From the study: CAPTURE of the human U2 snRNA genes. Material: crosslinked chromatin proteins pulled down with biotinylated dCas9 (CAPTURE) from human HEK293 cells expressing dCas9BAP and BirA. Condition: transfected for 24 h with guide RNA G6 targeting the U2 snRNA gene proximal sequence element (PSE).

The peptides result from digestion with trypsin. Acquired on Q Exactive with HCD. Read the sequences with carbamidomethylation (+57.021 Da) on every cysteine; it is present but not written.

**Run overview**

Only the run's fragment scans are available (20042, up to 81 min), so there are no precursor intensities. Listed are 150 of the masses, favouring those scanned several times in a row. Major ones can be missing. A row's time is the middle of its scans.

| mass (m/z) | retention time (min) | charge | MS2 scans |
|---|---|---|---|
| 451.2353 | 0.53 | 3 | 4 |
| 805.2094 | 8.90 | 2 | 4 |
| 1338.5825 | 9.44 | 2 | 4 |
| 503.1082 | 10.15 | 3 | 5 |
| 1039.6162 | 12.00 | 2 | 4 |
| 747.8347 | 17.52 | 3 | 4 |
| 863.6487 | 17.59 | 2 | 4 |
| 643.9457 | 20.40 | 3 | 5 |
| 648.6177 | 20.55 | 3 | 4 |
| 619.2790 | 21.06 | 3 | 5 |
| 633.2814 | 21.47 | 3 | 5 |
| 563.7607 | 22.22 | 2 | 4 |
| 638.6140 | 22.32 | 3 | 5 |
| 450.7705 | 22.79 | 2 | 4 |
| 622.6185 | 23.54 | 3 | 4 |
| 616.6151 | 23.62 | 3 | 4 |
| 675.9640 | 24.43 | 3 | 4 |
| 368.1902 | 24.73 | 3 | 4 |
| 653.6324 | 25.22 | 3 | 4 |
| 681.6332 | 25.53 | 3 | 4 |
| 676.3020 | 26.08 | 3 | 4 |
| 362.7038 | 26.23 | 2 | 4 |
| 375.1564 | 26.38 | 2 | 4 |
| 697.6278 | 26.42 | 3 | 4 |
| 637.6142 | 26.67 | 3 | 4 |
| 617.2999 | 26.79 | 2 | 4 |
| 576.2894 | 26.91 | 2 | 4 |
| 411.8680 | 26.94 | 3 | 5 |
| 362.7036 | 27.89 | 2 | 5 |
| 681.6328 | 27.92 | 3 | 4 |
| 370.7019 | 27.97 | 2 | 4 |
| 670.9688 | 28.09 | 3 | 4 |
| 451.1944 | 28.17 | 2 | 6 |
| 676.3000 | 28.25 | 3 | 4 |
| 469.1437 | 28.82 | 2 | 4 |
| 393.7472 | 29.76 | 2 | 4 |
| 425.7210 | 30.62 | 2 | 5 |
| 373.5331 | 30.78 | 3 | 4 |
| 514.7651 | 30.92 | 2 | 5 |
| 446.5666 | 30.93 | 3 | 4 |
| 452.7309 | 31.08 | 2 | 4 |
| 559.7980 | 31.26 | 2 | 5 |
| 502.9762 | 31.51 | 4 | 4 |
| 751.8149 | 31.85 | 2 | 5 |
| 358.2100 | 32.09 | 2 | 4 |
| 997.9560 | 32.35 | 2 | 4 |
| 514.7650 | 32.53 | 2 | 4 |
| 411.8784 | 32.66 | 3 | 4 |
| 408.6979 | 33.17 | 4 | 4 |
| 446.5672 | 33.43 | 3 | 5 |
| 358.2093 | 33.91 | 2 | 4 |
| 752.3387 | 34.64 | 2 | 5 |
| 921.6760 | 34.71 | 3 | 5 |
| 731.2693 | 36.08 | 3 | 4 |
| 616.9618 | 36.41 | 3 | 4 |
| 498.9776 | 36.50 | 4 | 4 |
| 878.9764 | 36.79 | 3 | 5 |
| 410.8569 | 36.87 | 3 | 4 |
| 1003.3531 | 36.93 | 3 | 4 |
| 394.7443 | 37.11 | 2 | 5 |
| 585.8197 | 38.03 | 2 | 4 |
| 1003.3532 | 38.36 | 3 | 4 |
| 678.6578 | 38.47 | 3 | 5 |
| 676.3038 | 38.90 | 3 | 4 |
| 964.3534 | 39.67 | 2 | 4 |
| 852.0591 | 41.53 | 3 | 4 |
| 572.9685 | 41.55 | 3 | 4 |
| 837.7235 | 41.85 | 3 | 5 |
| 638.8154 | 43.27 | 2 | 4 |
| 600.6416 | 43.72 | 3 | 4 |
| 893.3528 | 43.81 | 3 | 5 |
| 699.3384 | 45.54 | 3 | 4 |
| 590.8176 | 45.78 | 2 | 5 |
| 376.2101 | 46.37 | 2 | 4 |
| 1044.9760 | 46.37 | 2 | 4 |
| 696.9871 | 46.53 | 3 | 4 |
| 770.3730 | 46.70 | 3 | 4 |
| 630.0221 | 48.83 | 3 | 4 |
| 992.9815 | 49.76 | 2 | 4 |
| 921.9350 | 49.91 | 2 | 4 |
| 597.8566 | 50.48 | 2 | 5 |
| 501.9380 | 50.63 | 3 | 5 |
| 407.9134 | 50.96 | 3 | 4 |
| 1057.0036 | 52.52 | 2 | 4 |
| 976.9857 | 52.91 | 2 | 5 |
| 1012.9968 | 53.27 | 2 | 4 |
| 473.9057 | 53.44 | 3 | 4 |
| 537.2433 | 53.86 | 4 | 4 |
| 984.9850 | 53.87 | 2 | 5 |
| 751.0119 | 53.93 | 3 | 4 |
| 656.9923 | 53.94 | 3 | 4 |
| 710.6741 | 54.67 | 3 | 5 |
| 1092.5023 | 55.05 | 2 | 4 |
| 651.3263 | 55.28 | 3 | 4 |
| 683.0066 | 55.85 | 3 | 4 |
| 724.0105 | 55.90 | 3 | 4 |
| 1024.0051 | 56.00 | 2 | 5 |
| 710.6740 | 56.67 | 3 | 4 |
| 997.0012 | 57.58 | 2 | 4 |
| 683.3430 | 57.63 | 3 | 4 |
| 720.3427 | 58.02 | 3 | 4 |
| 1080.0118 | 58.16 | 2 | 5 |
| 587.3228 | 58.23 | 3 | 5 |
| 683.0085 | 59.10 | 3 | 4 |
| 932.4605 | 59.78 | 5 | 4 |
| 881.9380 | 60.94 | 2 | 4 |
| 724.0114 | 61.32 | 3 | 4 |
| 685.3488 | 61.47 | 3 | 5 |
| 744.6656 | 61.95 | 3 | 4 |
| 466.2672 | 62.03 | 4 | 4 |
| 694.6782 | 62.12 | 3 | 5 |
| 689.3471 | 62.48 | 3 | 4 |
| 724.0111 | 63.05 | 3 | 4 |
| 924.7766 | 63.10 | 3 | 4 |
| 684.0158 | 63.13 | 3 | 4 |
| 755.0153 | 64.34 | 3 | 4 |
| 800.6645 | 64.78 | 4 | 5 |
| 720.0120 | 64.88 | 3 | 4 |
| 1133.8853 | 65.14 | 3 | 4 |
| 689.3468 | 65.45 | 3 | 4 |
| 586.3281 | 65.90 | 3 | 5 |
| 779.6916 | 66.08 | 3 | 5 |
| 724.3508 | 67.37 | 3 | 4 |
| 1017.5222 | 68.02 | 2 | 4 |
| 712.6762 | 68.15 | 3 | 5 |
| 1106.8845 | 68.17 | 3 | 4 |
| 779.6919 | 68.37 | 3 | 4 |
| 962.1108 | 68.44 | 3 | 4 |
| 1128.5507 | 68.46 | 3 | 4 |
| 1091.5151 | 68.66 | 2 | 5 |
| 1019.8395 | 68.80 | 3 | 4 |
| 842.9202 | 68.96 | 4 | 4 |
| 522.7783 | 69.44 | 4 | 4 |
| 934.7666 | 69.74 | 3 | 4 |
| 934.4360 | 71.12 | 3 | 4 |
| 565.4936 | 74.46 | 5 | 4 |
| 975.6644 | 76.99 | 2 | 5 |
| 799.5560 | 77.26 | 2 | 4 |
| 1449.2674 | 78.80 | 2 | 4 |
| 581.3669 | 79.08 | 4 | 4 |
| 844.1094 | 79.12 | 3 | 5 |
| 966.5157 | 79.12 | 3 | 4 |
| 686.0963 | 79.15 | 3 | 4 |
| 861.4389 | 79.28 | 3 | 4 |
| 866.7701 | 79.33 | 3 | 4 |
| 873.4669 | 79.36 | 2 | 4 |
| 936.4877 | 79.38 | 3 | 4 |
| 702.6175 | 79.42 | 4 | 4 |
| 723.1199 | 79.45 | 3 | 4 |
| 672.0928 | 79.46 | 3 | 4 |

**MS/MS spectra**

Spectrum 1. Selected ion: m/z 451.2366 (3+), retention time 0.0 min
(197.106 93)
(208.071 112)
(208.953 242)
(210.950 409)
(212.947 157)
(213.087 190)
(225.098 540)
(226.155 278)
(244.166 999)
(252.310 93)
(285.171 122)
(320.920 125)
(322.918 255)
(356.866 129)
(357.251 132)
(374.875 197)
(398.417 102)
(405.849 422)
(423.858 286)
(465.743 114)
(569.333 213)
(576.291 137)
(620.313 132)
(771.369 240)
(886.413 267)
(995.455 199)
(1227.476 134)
Leading candidate: LSHKDDSPDLPK - 0.90
From: Albumin (ALB, P02769, Bos taurus), a common contaminant
Peak assignments:
- 244.166: y2
- 357.251: y3
- 569.333: y5
- 285.171: y5 2+
- 886.413: y8
- 576.291: y10 2+
- 995.455: b9
- 226.155: y2-H2O

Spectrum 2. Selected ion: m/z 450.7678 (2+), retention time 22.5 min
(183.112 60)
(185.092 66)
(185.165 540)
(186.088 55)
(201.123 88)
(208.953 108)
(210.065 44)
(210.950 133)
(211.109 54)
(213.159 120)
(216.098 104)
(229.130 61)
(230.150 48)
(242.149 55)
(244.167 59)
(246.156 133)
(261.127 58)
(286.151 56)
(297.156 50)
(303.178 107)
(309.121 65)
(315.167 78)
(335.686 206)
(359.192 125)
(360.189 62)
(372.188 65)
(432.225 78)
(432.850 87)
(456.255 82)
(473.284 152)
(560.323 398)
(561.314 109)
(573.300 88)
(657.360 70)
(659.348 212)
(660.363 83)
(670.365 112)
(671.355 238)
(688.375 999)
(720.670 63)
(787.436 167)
Leading candidate: LVQSQVAR - 0.99
From: Lipase maturation factor 2 (LMF2, Q9BU23)
Peak assignments:
- 246.156: y2
- 473.284: y4
- 560.323: y5
- 688.375: y6
- 787.436: y7
- 213.159: b2
- 229.130: y2-NH3
- 456.255: y4-NH3
- 670.365: y6-H2O
- 671.355: y6-NH3
- 335.686: y6-H2O 2+
- 185.165: a2
- 216.098: internal QS
- 297.156: internal VQS-H2O
- 315.167: internal VQS

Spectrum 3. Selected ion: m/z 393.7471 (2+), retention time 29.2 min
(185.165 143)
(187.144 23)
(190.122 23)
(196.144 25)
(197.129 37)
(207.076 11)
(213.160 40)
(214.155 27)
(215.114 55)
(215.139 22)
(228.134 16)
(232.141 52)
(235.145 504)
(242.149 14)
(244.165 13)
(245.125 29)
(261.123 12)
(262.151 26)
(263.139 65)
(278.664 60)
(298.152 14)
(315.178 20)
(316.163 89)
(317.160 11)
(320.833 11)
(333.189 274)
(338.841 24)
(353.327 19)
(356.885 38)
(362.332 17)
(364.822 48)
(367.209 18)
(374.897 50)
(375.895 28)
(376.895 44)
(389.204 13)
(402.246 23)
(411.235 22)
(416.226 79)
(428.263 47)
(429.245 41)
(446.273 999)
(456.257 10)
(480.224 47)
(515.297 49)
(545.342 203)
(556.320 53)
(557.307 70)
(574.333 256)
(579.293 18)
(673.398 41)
Leading candidate: LVQIASR - 0.99
From: Heterogeneous nuclear ribonucleoprotein U-like protein 2 (HNRNPUL2, Q1KMD3)
Peak assignments:
- 262.151: y2
- 333.189: y3
- 446.273: y4
- 574.333: y5
- 673.398: y6
- 213.160: b2
- 245.125: y2-NH3
- 315.178: y3-H2O
- 316.163: y3-NH3
- 428.263: y4-H2O
- 429.245: y4-NH3
- 556.320: y5-H2O
- 557.307: y5-NH3
- 278.664: y5-H2O 2+
- 185.165: a2
- 214.155: internal QI-CO
- 228.134: internal VQ
- 242.149: internal QI

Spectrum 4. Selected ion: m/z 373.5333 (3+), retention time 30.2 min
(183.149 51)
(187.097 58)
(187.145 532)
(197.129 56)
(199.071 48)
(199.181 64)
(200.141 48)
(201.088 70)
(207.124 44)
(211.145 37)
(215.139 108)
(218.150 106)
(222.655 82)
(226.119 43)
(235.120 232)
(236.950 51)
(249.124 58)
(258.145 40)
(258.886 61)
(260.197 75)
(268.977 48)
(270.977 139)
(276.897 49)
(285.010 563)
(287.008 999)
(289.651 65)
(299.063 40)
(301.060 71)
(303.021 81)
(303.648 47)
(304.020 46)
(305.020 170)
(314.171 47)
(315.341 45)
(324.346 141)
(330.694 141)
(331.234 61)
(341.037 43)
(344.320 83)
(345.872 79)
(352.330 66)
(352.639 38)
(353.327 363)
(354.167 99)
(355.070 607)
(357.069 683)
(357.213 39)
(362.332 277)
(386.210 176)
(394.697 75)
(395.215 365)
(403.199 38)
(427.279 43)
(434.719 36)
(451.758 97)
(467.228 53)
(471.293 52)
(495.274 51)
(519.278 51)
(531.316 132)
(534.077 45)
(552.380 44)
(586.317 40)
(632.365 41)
Leading candidate: ESIESEIRR - 0.90
From: Transitional endoplasmic reticulum ATPase (VCP, P55072)
Peak assignments:
- 222.655: y3 2+
- 330.694: y5 2+
- 395.215: y6 2+
- 451.758: y7 2+
- 495.274: y8 2+
- 427.279: y3-NH3
- 386.210: y6-H2O 2+
- 199.071: b2-H2O

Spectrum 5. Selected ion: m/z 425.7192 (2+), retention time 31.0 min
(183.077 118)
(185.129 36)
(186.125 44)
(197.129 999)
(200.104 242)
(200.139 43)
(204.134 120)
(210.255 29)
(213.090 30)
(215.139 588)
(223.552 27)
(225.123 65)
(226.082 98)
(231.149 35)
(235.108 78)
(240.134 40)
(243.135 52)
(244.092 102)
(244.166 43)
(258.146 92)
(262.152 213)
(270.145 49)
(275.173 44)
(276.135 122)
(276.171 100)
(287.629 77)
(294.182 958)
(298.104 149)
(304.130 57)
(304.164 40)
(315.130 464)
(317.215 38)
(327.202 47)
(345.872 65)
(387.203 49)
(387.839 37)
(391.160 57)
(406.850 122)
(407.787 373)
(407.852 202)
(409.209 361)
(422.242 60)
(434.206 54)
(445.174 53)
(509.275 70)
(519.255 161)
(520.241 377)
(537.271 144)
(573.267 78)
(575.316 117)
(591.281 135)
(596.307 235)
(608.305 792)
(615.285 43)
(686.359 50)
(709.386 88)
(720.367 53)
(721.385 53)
Leading candidate: EIAQDFK - 0.99
From: Histone H3.1 (H3C1, P68431) (or a close relative)
Peak assignments:
- 294.182: y2
- 409.209: y3
- 537.271: y4
- 608.305: y5
- 721.385: y6
- 243.135: b2
- 276.171: y2-H2O
- 519.255: y4-H2O
- 520.241: y4-NH3
- 591.281: y5-NH3
- 225.123: b2-H2O
- 215.139: a2
- 185.129: internal IA
- 200.104: internal AQ
- 244.092: internal QD
- 315.130: internal AQD
- 391.160: internal QDF

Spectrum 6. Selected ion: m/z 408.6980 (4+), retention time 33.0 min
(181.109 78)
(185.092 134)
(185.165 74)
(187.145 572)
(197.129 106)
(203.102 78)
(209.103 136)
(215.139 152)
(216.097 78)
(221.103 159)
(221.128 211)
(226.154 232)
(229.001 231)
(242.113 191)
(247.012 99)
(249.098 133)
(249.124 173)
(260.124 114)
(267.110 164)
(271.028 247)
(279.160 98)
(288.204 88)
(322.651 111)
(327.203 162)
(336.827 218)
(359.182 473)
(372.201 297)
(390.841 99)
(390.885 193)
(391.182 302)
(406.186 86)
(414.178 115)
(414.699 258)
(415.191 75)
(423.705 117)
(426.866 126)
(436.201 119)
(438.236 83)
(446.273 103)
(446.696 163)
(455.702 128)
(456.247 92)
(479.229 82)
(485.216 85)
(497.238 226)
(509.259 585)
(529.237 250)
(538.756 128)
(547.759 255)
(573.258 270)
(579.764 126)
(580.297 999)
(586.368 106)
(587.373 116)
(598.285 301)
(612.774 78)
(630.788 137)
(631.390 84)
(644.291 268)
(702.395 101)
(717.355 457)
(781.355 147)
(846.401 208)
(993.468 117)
Leading candidate: TGTITTFEHAHNM[+15.9949]R - 0.99
From: Elongation factor 2 (EEF2, P13639)
Peak assignments:
- 436.201: y3
- 573.258: y4
- 644.291: y5
- 322.651: y5 2+
- 781.355: y6
- 391.182: y6 2+
- 455.702: y7 2+
- 529.237: y8 2+
- 579.764: y9 2+
- 260.124: b3
- 372.201: y3-CH4SO
- 509.259: y4-CH4SO
- 580.297: y5-CH4SO
- 717.355: y6-CH4SO
- 359.182: y6-CH4SO 2+
- 846.401: y7-CH4SO
- 423.705: y7-CH4SO 2+
- 446.696: y7-H2O 2+
- 993.468: y8-CH4SO
- 497.238: y8-CH4SO 2+
- 547.759: y9-CH4SO 2+
- 242.113: b3-H2O
- 456.247: b5-H2O

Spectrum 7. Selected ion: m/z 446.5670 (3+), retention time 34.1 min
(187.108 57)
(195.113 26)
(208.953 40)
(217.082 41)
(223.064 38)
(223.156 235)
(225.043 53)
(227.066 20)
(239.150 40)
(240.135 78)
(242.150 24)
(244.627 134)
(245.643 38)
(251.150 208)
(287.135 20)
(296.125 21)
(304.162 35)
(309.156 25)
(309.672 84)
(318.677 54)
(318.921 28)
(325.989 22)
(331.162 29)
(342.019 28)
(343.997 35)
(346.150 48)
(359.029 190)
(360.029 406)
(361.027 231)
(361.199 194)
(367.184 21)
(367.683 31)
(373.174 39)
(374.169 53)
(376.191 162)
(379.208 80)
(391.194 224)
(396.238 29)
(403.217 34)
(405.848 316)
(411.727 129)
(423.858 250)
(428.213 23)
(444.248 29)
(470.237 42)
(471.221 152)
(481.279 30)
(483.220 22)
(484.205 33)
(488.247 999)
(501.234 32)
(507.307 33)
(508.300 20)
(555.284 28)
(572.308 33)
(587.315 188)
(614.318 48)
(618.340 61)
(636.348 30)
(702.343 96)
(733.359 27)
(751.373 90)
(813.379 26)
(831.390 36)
Leading candidate: HIQKEDVPSER - 0.99
From: Alpha-S1-casein (CSN1S1, P02662, Bos taurus), a common contaminant
Peak assignments:
- 304.162: y2
- 391.194: y3
- 488.247: y4
- 244.627: y4 2+
- 587.315: y5
- 702.343: y6
- 831.390: y7
- 251.150: b2
- 379.208: b3
- 507.307: b4
- 636.348: b5
- 318.677: b5 2+
- 751.373: b6
- 376.191: b6 2+
- 287.135: y2-NH3
- 374.169: y3-NH3
- 470.237: y4-H2O
- 471.221: y4-NH3
- 813.379: y7-H2O
- 361.199: b3-H2O
- 245.643: b4-NH3 2+
- 618.340: b5-H2O
- 309.672: b5-H2O 2+
- 733.359: b6-H2O
- 367.184: b6-H2O 2+
- 223.156: a2
- 217.082: internal SE
- 242.150: internal IQ
- 373.174: internal KED
- 501.234: internal QKED

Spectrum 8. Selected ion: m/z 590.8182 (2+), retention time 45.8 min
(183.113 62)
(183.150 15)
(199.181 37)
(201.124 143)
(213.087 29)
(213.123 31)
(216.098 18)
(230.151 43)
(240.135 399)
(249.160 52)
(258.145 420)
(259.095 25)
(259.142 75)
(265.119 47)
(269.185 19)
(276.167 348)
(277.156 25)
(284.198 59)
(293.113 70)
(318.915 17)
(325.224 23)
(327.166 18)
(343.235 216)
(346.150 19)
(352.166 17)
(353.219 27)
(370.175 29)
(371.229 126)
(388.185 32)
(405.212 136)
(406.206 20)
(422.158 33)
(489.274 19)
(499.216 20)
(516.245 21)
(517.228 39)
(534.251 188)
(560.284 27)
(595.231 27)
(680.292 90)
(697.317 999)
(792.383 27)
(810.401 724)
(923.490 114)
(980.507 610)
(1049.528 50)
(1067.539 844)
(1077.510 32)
Leading candidate: ISGLIYEETR - 0.99
From: Histone H4 (H4C1, P62805)
Peak assignments:
- 276.167: y2
- 405.212: y3
- 534.251: y4
- 697.317: y5
- 810.401: y6
- 923.490: y7
- 980.507: y8
- 1067.539: y9
- 201.124: b2
- 258.145: b3
- 371.229: b4
- 259.142: y2-NH3
- 388.185: y3-NH3
- 516.245: y4-H2O
- 517.228: y4-NH3
- 680.292: y5-NH3
- 792.383: y6-H2O
- 1049.528: y9-H2O
- 183.113: b2-H2O
- 240.135: b3-H2O
- 353.219: b4-H2O
- 230.151: a3
- 343.235: a4
- 249.160: internal IY-CO
- 259.095: internal EE
- 265.119: internal YE-CO
- 277.156: internal IY
- 284.198: internal GLI
- 293.113: internal YE
- 422.158: internal YEE

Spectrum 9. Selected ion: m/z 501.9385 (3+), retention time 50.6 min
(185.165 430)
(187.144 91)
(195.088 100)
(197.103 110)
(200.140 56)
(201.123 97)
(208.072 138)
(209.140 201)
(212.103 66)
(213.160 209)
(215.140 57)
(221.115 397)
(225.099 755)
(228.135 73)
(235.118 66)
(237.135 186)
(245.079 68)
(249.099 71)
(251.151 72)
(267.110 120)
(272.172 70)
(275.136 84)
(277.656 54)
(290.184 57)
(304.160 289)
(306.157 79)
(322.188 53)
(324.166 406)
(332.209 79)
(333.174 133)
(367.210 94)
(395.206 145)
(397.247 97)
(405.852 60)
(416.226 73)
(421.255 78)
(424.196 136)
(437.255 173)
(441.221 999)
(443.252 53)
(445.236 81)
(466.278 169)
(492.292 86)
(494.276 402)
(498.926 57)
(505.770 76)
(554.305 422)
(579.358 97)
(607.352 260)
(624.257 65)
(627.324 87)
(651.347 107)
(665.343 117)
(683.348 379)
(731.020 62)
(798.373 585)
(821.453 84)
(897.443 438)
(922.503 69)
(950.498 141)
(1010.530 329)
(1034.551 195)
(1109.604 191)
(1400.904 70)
Leading candidate: GISHVIVDEIHER - 0.99
From: ATP-dependent RNA helicase A (DHX9, Q08211)
Peak assignments:
- 304.160: y2
- 441.221: y3
- 221.115: y3 2+
- 554.305: y4
- 277.656: y4 2+
- 683.348: y5
- 798.373: y6
- 897.443: y7
- 1010.530: y8
- 505.770: y8 2+
- 1109.604: y9
- 416.226: y10 3+
- 445.236: y11 3+
- 395.206: b4
- 494.276: b5
- 607.352: b6
- 821.453: b8
- 950.498: b9
- 665.343: b12 2+
- 424.196: y3-NH3
- 333.174: y5-H2O 2+
- 367.210: a4
- 466.278: a5
- 579.358: a6
- 922.503: a9
- 185.165: internal VI-CO
- 197.103: internal SH-CO
- 201.123: internal IS
- 209.140: internal HV-CO
- 213.160: internal VI
- 225.099: internal SH
- 237.135: internal HV
- 245.079: internal DE
- 249.099: internal HE-H2O
- 251.151: internal IH
- 267.110: internal HE
- 306.157: internal SHV-H2O
- 324.166: internal SHV
- 437.255: internal ISHV

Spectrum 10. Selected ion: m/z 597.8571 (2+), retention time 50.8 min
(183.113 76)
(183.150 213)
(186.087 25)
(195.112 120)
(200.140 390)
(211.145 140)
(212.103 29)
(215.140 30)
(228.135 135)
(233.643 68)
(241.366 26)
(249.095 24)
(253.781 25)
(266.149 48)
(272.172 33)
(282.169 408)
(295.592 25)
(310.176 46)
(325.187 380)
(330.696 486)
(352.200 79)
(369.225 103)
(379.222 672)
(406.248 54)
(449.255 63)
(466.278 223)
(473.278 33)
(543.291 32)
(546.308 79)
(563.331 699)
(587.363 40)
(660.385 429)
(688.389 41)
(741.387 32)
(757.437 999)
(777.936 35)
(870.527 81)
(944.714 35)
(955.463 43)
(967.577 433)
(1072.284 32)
Leading candidate: NLPLPPPPPPR - 0.99
From: Heterogeneous nuclear ribonucleoprotein K (HNRNPK, P61978)
Peak assignments:
- 272.172: y2
- 369.225: y3
- 466.278: y4
- 563.331: y5
- 282.169: y5 2+
- 660.385: y6
- 330.696: y6 2+
- 757.437: y7
- 379.222: y7 2+
- 870.527: y8
- 967.577: y9
- 228.135: b2
- 325.187: b3
- 352.200: y3-NH3
- 449.255: y4-NH3
- 546.308: y5-NH3
- 200.140: a2
- 183.150: internal LP-CO
- 195.112: internal PP
- 211.145: internal LP

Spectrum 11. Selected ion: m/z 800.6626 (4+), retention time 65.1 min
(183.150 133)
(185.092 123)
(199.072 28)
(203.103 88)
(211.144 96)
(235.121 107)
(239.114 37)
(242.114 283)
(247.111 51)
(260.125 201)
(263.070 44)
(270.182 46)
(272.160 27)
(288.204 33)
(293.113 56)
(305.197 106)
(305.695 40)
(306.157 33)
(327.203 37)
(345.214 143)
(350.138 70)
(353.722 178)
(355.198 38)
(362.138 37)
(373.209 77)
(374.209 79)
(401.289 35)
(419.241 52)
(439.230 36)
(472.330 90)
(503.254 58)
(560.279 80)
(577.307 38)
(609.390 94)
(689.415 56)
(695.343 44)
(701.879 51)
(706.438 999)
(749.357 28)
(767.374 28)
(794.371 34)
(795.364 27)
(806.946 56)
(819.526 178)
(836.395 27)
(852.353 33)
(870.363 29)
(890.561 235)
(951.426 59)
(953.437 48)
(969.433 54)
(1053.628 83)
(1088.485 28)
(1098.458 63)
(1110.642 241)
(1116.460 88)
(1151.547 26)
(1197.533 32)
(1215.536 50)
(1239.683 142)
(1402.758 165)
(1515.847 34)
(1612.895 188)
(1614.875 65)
Leading candidate: TTGIVM[+15.9949]DSGDGVTHTVPIYEGYALPHAILR - 0.99
From: Actin, cytoplasmic 1 (ACTB, P60709) (or a close relative)
Peak assignments:
- 288.204: y2
- 401.289: y3
- 472.330: y4
- 609.390: y5
- 305.197: y5 2+
- 706.438: y6
- 353.722: y6 2+
- 819.526: y7
- 890.561: y8
- 1053.628: y9
- 1110.642: y10
- 1239.683: y11
- 1402.758: y12
- 701.879: y12 2+
- 1515.847: y13
- 1612.895: y14
- 806.946: y14 2+
- 203.103: b2
- 260.125: b3
- 373.209: b4
- 794.371: b16 2+
- 689.415: y6-NH3
- 345.214: y6-NH3 2+
- 185.092: b2-H2O
- 242.114: b3-H2O
- 355.198: b4-H2O
- 183.150: internal PI-CO
- 211.144: internal PI
- 235.121: internal PH
- 239.114: internal TH
- 247.111: internal VM[+15.9949]
- 263.070: internal M[+15.9949]D
- 270.182: internal GIV
- 272.160: internal TGI
- 293.113: internal YE
- 306.157: internal PHA
- 350.138: internal YEG
- 362.138: internal VM[+15.9949]D
- 374.209: internal PIY
- 419.241: internal ALPH
- 439.230: internal VTHT
- 503.254: internal PIYE

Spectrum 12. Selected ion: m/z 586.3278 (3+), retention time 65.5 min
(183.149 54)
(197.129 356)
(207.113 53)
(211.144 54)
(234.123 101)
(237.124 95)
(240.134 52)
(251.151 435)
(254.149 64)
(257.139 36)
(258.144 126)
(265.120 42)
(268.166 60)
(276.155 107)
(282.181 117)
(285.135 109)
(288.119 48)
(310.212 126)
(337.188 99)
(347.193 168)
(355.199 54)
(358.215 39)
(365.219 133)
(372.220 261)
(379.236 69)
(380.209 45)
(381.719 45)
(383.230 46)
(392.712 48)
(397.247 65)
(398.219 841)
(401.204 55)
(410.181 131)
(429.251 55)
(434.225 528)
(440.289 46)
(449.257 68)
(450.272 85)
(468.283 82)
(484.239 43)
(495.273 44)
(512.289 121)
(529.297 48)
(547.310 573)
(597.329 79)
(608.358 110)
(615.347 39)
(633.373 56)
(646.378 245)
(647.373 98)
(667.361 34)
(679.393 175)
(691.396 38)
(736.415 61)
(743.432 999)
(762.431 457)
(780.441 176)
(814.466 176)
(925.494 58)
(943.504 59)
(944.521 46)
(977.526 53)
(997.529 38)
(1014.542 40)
Leading candidate: IHFPLATYAPVISAEK - 0.99
From: Tubulin alpha-1A chain (TUBA1A, Q71U36) (or a close relative)
Peak assignments:
- 276.155: y2
- 347.193: y3
- 434.225: y4
- 547.310: y5
- 646.378: y6
- 743.432: y7
- 372.220: y7 2+
- 814.466: y8
- 977.526: y9
- 251.151: b2
- 398.219: b3
- 495.273: b4
- 608.358: b5
- 679.393: b6
- 780.441: b7
- 943.504: b8
- 1014.542: b9
- 258.144: y2-H2O
- 529.297: y5-H2O
- 380.209: b3-H2O
- 762.431: b7-H2O
- 381.719: b7-H2O 2+
- 925.494: b8-H2O
- 183.149: internal PL-CO
- 197.129: internal PV
- 211.144: internal PL
- 237.124: internal TY-CO
- 257.139: internal HF-CO
- 265.120: internal TY
- 268.166: internal APV
- 282.181: internal PLA
- 285.135: internal HF
- 288.119: internal SAE
- 310.212: internal PVI
- 358.215: internal FPL
- 383.230: internal PLAT
- 397.247: internal PVIS
- 401.204: internal ISAE
- 429.251: internal FPLA
- 468.283: internal PVISA
- 597.329: internal PVISAE

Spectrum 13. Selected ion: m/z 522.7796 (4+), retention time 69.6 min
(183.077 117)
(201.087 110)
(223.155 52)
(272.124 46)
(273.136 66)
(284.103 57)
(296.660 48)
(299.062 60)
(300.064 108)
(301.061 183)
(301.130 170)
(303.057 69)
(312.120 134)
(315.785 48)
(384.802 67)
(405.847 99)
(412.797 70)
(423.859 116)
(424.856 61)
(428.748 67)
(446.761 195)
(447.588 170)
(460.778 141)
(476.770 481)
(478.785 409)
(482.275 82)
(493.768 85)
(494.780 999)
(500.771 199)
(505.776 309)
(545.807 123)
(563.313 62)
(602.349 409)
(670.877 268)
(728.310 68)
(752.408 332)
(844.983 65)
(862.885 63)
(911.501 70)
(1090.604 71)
Leading candidate: EAEAAIYHLQLFEELRR - 0.90
From: Pyruvate kinase PKM (PKM, P14618)
Peak assignments:
- 1090.604: y8
- 545.807: y8 2+
- 602.349: y9 2+
- 670.877: y10 2+
- 447.588: y10 3+
- 752.408: y11 2+
- 563.313: y13 3+
- 201.087: b2
- 183.077: b2-H2O
- 312.120: b3-H2O
- 272.124: internal AEA

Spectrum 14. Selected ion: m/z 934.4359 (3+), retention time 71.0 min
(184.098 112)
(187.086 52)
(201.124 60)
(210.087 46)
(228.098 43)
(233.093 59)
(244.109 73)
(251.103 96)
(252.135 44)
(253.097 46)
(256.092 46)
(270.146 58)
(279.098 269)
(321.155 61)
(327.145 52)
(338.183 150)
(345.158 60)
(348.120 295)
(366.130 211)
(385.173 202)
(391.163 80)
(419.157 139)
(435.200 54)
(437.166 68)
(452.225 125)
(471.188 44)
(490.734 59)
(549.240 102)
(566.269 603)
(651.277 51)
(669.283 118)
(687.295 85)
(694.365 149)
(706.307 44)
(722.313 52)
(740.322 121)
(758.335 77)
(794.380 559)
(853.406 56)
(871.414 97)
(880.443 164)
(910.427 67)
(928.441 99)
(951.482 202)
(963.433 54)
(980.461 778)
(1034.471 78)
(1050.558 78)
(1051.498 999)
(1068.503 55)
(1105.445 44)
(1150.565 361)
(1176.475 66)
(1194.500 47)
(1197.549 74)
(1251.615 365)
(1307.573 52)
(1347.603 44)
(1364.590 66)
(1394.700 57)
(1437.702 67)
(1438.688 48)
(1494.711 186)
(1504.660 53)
Leading candidate: YDSAPATDGSGTALGWTVAWK[+100.0160]NNYR - 0.90
From: Streptavidin (P22629, Streptomyces avidinii), a common contaminant
Peak assignments:
- 338.183: y2
- 452.225: y3
- 566.269: y4
- 794.380: y5
- 980.461: y6
- 490.734: y6 2+
- 1051.498: y7
- 1150.565: y8
- 1251.615: y9
- 1437.702: y10
- 1494.711: y11
- 279.098: b2
- 366.130: b3
- 437.166: b4
- 706.307: b7
- 1194.500: b13
- 1307.573: b14
- 1364.590: b15
- 321.155: y2-NH3
- 435.200: y3-NH3
- 549.240: y4-NH3
- 963.433: y6-NH3
- 1034.471: y7-NH3
- 348.120: b3-H2O
- 419.157: b4-H2O
- 1105.445: b12-H2O
- 1176.475: b13-H2O
- 251.103: a2
- 201.124: internal TV
- 244.109: internal GW
- 252.135: internal PAT-H2O
- 270.146: internal PAT
- 327.145: internal GWT-H2O
- 345.158: internal GWT
- 385.173: internal PATD

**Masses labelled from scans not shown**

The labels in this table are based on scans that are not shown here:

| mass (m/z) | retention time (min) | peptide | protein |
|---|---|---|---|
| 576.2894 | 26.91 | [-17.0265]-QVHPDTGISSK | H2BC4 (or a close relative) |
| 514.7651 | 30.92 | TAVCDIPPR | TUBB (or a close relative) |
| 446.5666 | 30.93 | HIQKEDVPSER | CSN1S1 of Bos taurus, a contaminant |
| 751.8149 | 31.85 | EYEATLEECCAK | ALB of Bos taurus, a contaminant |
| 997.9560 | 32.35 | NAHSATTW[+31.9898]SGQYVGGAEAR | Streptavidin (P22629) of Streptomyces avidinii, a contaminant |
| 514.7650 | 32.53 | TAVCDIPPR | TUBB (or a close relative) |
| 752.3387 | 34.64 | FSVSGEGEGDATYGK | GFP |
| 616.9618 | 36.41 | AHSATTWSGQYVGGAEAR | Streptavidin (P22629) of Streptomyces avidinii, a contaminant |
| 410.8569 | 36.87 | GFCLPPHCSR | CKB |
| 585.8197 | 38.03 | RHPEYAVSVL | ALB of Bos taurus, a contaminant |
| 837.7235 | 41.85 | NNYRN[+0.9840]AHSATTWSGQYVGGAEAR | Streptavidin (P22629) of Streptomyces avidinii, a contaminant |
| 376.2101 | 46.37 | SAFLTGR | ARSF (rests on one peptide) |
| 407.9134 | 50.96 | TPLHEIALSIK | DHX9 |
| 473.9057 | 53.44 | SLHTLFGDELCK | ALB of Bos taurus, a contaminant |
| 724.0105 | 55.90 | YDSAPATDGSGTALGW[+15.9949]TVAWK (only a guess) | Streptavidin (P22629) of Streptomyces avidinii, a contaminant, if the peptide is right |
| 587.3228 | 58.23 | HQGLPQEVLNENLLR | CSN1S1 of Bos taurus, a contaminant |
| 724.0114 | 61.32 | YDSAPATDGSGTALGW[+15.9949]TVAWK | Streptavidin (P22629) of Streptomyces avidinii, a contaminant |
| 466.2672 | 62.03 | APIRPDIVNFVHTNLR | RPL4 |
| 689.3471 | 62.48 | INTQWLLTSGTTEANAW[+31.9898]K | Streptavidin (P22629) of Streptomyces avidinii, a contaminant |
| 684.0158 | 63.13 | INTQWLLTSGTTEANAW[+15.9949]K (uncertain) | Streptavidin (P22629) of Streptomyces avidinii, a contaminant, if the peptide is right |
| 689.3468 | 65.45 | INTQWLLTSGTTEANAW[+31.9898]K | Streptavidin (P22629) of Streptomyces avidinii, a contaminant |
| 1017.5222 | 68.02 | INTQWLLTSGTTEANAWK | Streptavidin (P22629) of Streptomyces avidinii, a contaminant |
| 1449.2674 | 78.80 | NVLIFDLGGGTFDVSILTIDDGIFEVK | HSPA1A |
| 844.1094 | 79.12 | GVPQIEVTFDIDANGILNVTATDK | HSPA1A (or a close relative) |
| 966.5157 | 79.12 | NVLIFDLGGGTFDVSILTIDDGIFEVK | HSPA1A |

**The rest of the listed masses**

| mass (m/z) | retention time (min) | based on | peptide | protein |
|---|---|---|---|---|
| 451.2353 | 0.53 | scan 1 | LSHKDDSPDLPK | ALB of Bos taurus, a contaminant |
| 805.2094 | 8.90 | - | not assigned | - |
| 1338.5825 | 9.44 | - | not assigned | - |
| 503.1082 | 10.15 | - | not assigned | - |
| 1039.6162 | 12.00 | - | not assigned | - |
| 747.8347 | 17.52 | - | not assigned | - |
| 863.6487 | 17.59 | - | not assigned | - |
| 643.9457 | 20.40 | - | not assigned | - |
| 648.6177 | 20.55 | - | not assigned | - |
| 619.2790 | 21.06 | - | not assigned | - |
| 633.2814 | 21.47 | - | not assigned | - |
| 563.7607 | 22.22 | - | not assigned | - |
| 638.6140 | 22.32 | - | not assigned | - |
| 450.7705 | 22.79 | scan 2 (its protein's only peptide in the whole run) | LVQSQVAR | LMF2 (rests on one peptide) |
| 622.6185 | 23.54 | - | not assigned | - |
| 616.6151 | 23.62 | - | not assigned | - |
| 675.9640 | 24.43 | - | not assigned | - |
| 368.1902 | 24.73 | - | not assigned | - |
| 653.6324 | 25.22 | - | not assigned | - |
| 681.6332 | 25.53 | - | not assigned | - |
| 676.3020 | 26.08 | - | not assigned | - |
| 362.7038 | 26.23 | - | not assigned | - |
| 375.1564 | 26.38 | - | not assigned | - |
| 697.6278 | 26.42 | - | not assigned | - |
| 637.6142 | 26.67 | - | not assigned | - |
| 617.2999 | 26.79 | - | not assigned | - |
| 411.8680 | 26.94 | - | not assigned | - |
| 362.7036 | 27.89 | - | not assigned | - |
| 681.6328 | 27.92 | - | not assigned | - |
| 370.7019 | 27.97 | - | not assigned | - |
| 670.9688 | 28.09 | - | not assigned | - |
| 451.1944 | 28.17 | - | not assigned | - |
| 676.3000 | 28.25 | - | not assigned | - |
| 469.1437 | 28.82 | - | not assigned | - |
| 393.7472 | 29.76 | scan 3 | LVQIASR | HNRNPUL2 |
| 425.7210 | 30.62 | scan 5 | EIAQDFK | H3C1 (or a close relative) |
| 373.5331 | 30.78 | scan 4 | ESIESEIRR | VCP |
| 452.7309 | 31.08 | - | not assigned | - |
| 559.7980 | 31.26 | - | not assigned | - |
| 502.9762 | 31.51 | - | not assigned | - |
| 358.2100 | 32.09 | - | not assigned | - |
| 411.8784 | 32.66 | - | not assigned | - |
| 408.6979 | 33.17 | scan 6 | TGTITTFEHAHNM[+15.9949]R | EEF2 |
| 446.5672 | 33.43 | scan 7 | HIQKEDVPSER | CSN1S1 of Bos taurus, a contaminant |
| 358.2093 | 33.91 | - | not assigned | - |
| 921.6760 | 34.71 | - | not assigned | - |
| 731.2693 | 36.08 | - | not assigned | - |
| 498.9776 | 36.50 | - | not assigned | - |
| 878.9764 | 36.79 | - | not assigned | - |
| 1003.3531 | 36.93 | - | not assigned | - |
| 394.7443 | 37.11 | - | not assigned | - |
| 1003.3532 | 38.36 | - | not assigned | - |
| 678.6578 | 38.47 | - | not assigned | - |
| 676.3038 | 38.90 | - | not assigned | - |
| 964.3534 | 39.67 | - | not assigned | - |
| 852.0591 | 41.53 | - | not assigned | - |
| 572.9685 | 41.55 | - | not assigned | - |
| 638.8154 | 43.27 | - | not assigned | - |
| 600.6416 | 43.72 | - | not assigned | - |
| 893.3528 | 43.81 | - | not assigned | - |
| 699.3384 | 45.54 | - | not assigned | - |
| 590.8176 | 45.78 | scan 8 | ISGLIYEETR | H4C1 |
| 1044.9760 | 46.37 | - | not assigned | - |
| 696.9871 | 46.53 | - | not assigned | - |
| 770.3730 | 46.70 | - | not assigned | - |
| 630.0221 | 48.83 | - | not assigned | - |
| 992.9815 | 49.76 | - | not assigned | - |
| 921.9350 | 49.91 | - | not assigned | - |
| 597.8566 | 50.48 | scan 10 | NLPLPPPPPPR | HNRNPK |
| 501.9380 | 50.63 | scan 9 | GISHVIVDEIHER | DHX9 |
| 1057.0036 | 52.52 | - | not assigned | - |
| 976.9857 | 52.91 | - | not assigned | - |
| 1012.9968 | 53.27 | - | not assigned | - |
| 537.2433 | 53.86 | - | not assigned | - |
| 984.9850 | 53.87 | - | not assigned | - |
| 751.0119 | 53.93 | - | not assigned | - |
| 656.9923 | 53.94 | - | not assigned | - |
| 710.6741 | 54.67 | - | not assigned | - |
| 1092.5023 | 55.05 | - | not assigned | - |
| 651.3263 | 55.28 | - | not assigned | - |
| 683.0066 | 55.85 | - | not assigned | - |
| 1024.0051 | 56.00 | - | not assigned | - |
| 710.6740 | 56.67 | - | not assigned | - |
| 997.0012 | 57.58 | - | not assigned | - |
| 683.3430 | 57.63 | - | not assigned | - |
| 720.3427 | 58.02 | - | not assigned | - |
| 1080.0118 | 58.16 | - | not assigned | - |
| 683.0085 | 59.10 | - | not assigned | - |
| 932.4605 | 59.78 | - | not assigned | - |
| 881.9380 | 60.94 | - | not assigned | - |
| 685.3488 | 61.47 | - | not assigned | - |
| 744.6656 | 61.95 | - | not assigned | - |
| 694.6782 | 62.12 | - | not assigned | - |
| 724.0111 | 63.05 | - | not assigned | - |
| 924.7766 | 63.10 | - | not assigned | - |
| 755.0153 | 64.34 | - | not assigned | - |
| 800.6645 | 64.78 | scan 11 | TTGIVM[+15.9949]DSGDGVTHTVPIYEGYALPHAILR | ACTB (or a close relative) |
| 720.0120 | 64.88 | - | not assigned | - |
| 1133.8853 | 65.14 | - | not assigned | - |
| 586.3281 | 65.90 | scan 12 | IHFPLATYAPVISAEK | TUBA1A (or a close relative) |
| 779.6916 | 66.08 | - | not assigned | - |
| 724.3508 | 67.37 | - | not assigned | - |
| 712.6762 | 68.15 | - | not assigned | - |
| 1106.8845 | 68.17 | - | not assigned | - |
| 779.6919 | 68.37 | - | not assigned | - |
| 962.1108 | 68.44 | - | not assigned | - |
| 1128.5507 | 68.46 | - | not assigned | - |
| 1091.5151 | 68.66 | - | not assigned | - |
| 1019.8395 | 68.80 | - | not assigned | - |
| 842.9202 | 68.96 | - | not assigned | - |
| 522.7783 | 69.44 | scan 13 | EAEAAIYHLQLFEELRR | PKM |
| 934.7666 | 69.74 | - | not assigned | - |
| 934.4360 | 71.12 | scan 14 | YDSAPATDGSGTALGWTVAWK[+100.0160]NNYR | Streptavidin (P22629) of Streptomyces avidinii, a contaminant |
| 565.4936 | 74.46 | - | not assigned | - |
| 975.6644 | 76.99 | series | probably a PEG-type polymer or detergent, one of a series with steps of C2H4O | - |
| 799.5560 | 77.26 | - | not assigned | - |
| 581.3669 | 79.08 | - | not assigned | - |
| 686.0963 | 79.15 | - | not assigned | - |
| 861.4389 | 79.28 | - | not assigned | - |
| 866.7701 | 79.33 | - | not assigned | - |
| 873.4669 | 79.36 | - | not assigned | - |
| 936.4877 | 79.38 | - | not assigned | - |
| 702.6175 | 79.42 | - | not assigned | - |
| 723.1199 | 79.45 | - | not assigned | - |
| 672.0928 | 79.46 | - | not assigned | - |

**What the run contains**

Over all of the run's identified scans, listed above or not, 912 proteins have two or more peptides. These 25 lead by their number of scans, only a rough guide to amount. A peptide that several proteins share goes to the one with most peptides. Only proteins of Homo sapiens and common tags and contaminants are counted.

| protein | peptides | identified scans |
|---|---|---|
| Streptavidin (P22629, Streptomyces avidinii), a common contaminant | 39 | 472 |
| Albumin (ALB, P02769, Bos taurus), a common contaminant | 39 | 206 |
| DNA-dependent protein kinase catalytic subunit (PRKDC, P78527) | 120 | 155 |
| Cytoplasmic dynein 1 heavy chain 1 (DYNC1H1, Q14204) | 115 | 143 |
| ATP-dependent RNA helicase A (DHX9, Q08211) | 47 | 98 |
| Elongation factor 2 (EEF2, P13639) | 41 | 93 |
| Tubulin beta chain (TUBB, P07437) | 25 | 93 |
| Fatty acid synthase (FASN, P49327) | 63 | 80 |
| Clathrin heavy chain 1 (CLTC, Q00610) | 52 | 76 |
| Tubulin alpha-1A chain (TUBA1A, Q71U36) (or a close relative) | 21 | 68 |
| Heat shock 70 kDa protein 1A (HSPA1A, P0DMV8) | 32 | 67 |
| Heat shock protein HSP 90-alpha (HSP90AA1, P07900) | 35 | 62 |
| Actin, cytoplasmic 1 (ACTB, P60709) | 19 | 59 |
| Poly [ADP-ribose] polymerase 1 (PARP1, P09874) | 33 | 55 |
| Pre-mRNA-processing-splicing factor 8 (PRPF8, Q6P2Q9) | 45 | 53 |
| Exportin-1 (XPO1, O14980) | 33 | 53 |
| Histone H4 (H4C1, P62805) | 16 | 52 |
| Acetyl-CoA carboxylase 1 (ACACA, Q13085) | 44 | 51 |
| Heterogeneous nuclear ribonucleoprotein U (HNRNPU, Q00839) | 28 | 50 |
| Nuclear pore complex protein Nup205 (NUP205, Q92621) | 40 | 47 |
| ATP-citrate synthase (ACLY, P53396) | 32 | 47 |
| Cullin-associated NEDD8-dissociated protein 1 (CAND1, Q86VP6) | 37 | 44 |
| Large ribosomal subunit protein uL4 (RPL4, P36578) | 23 | 44 |
| Pyruvate kinase PKM (PKM, P14618) | 24 | 43 |
| Heat shock cognate 71 kDa protein (HSPA8, P11142) | 23 | 41 |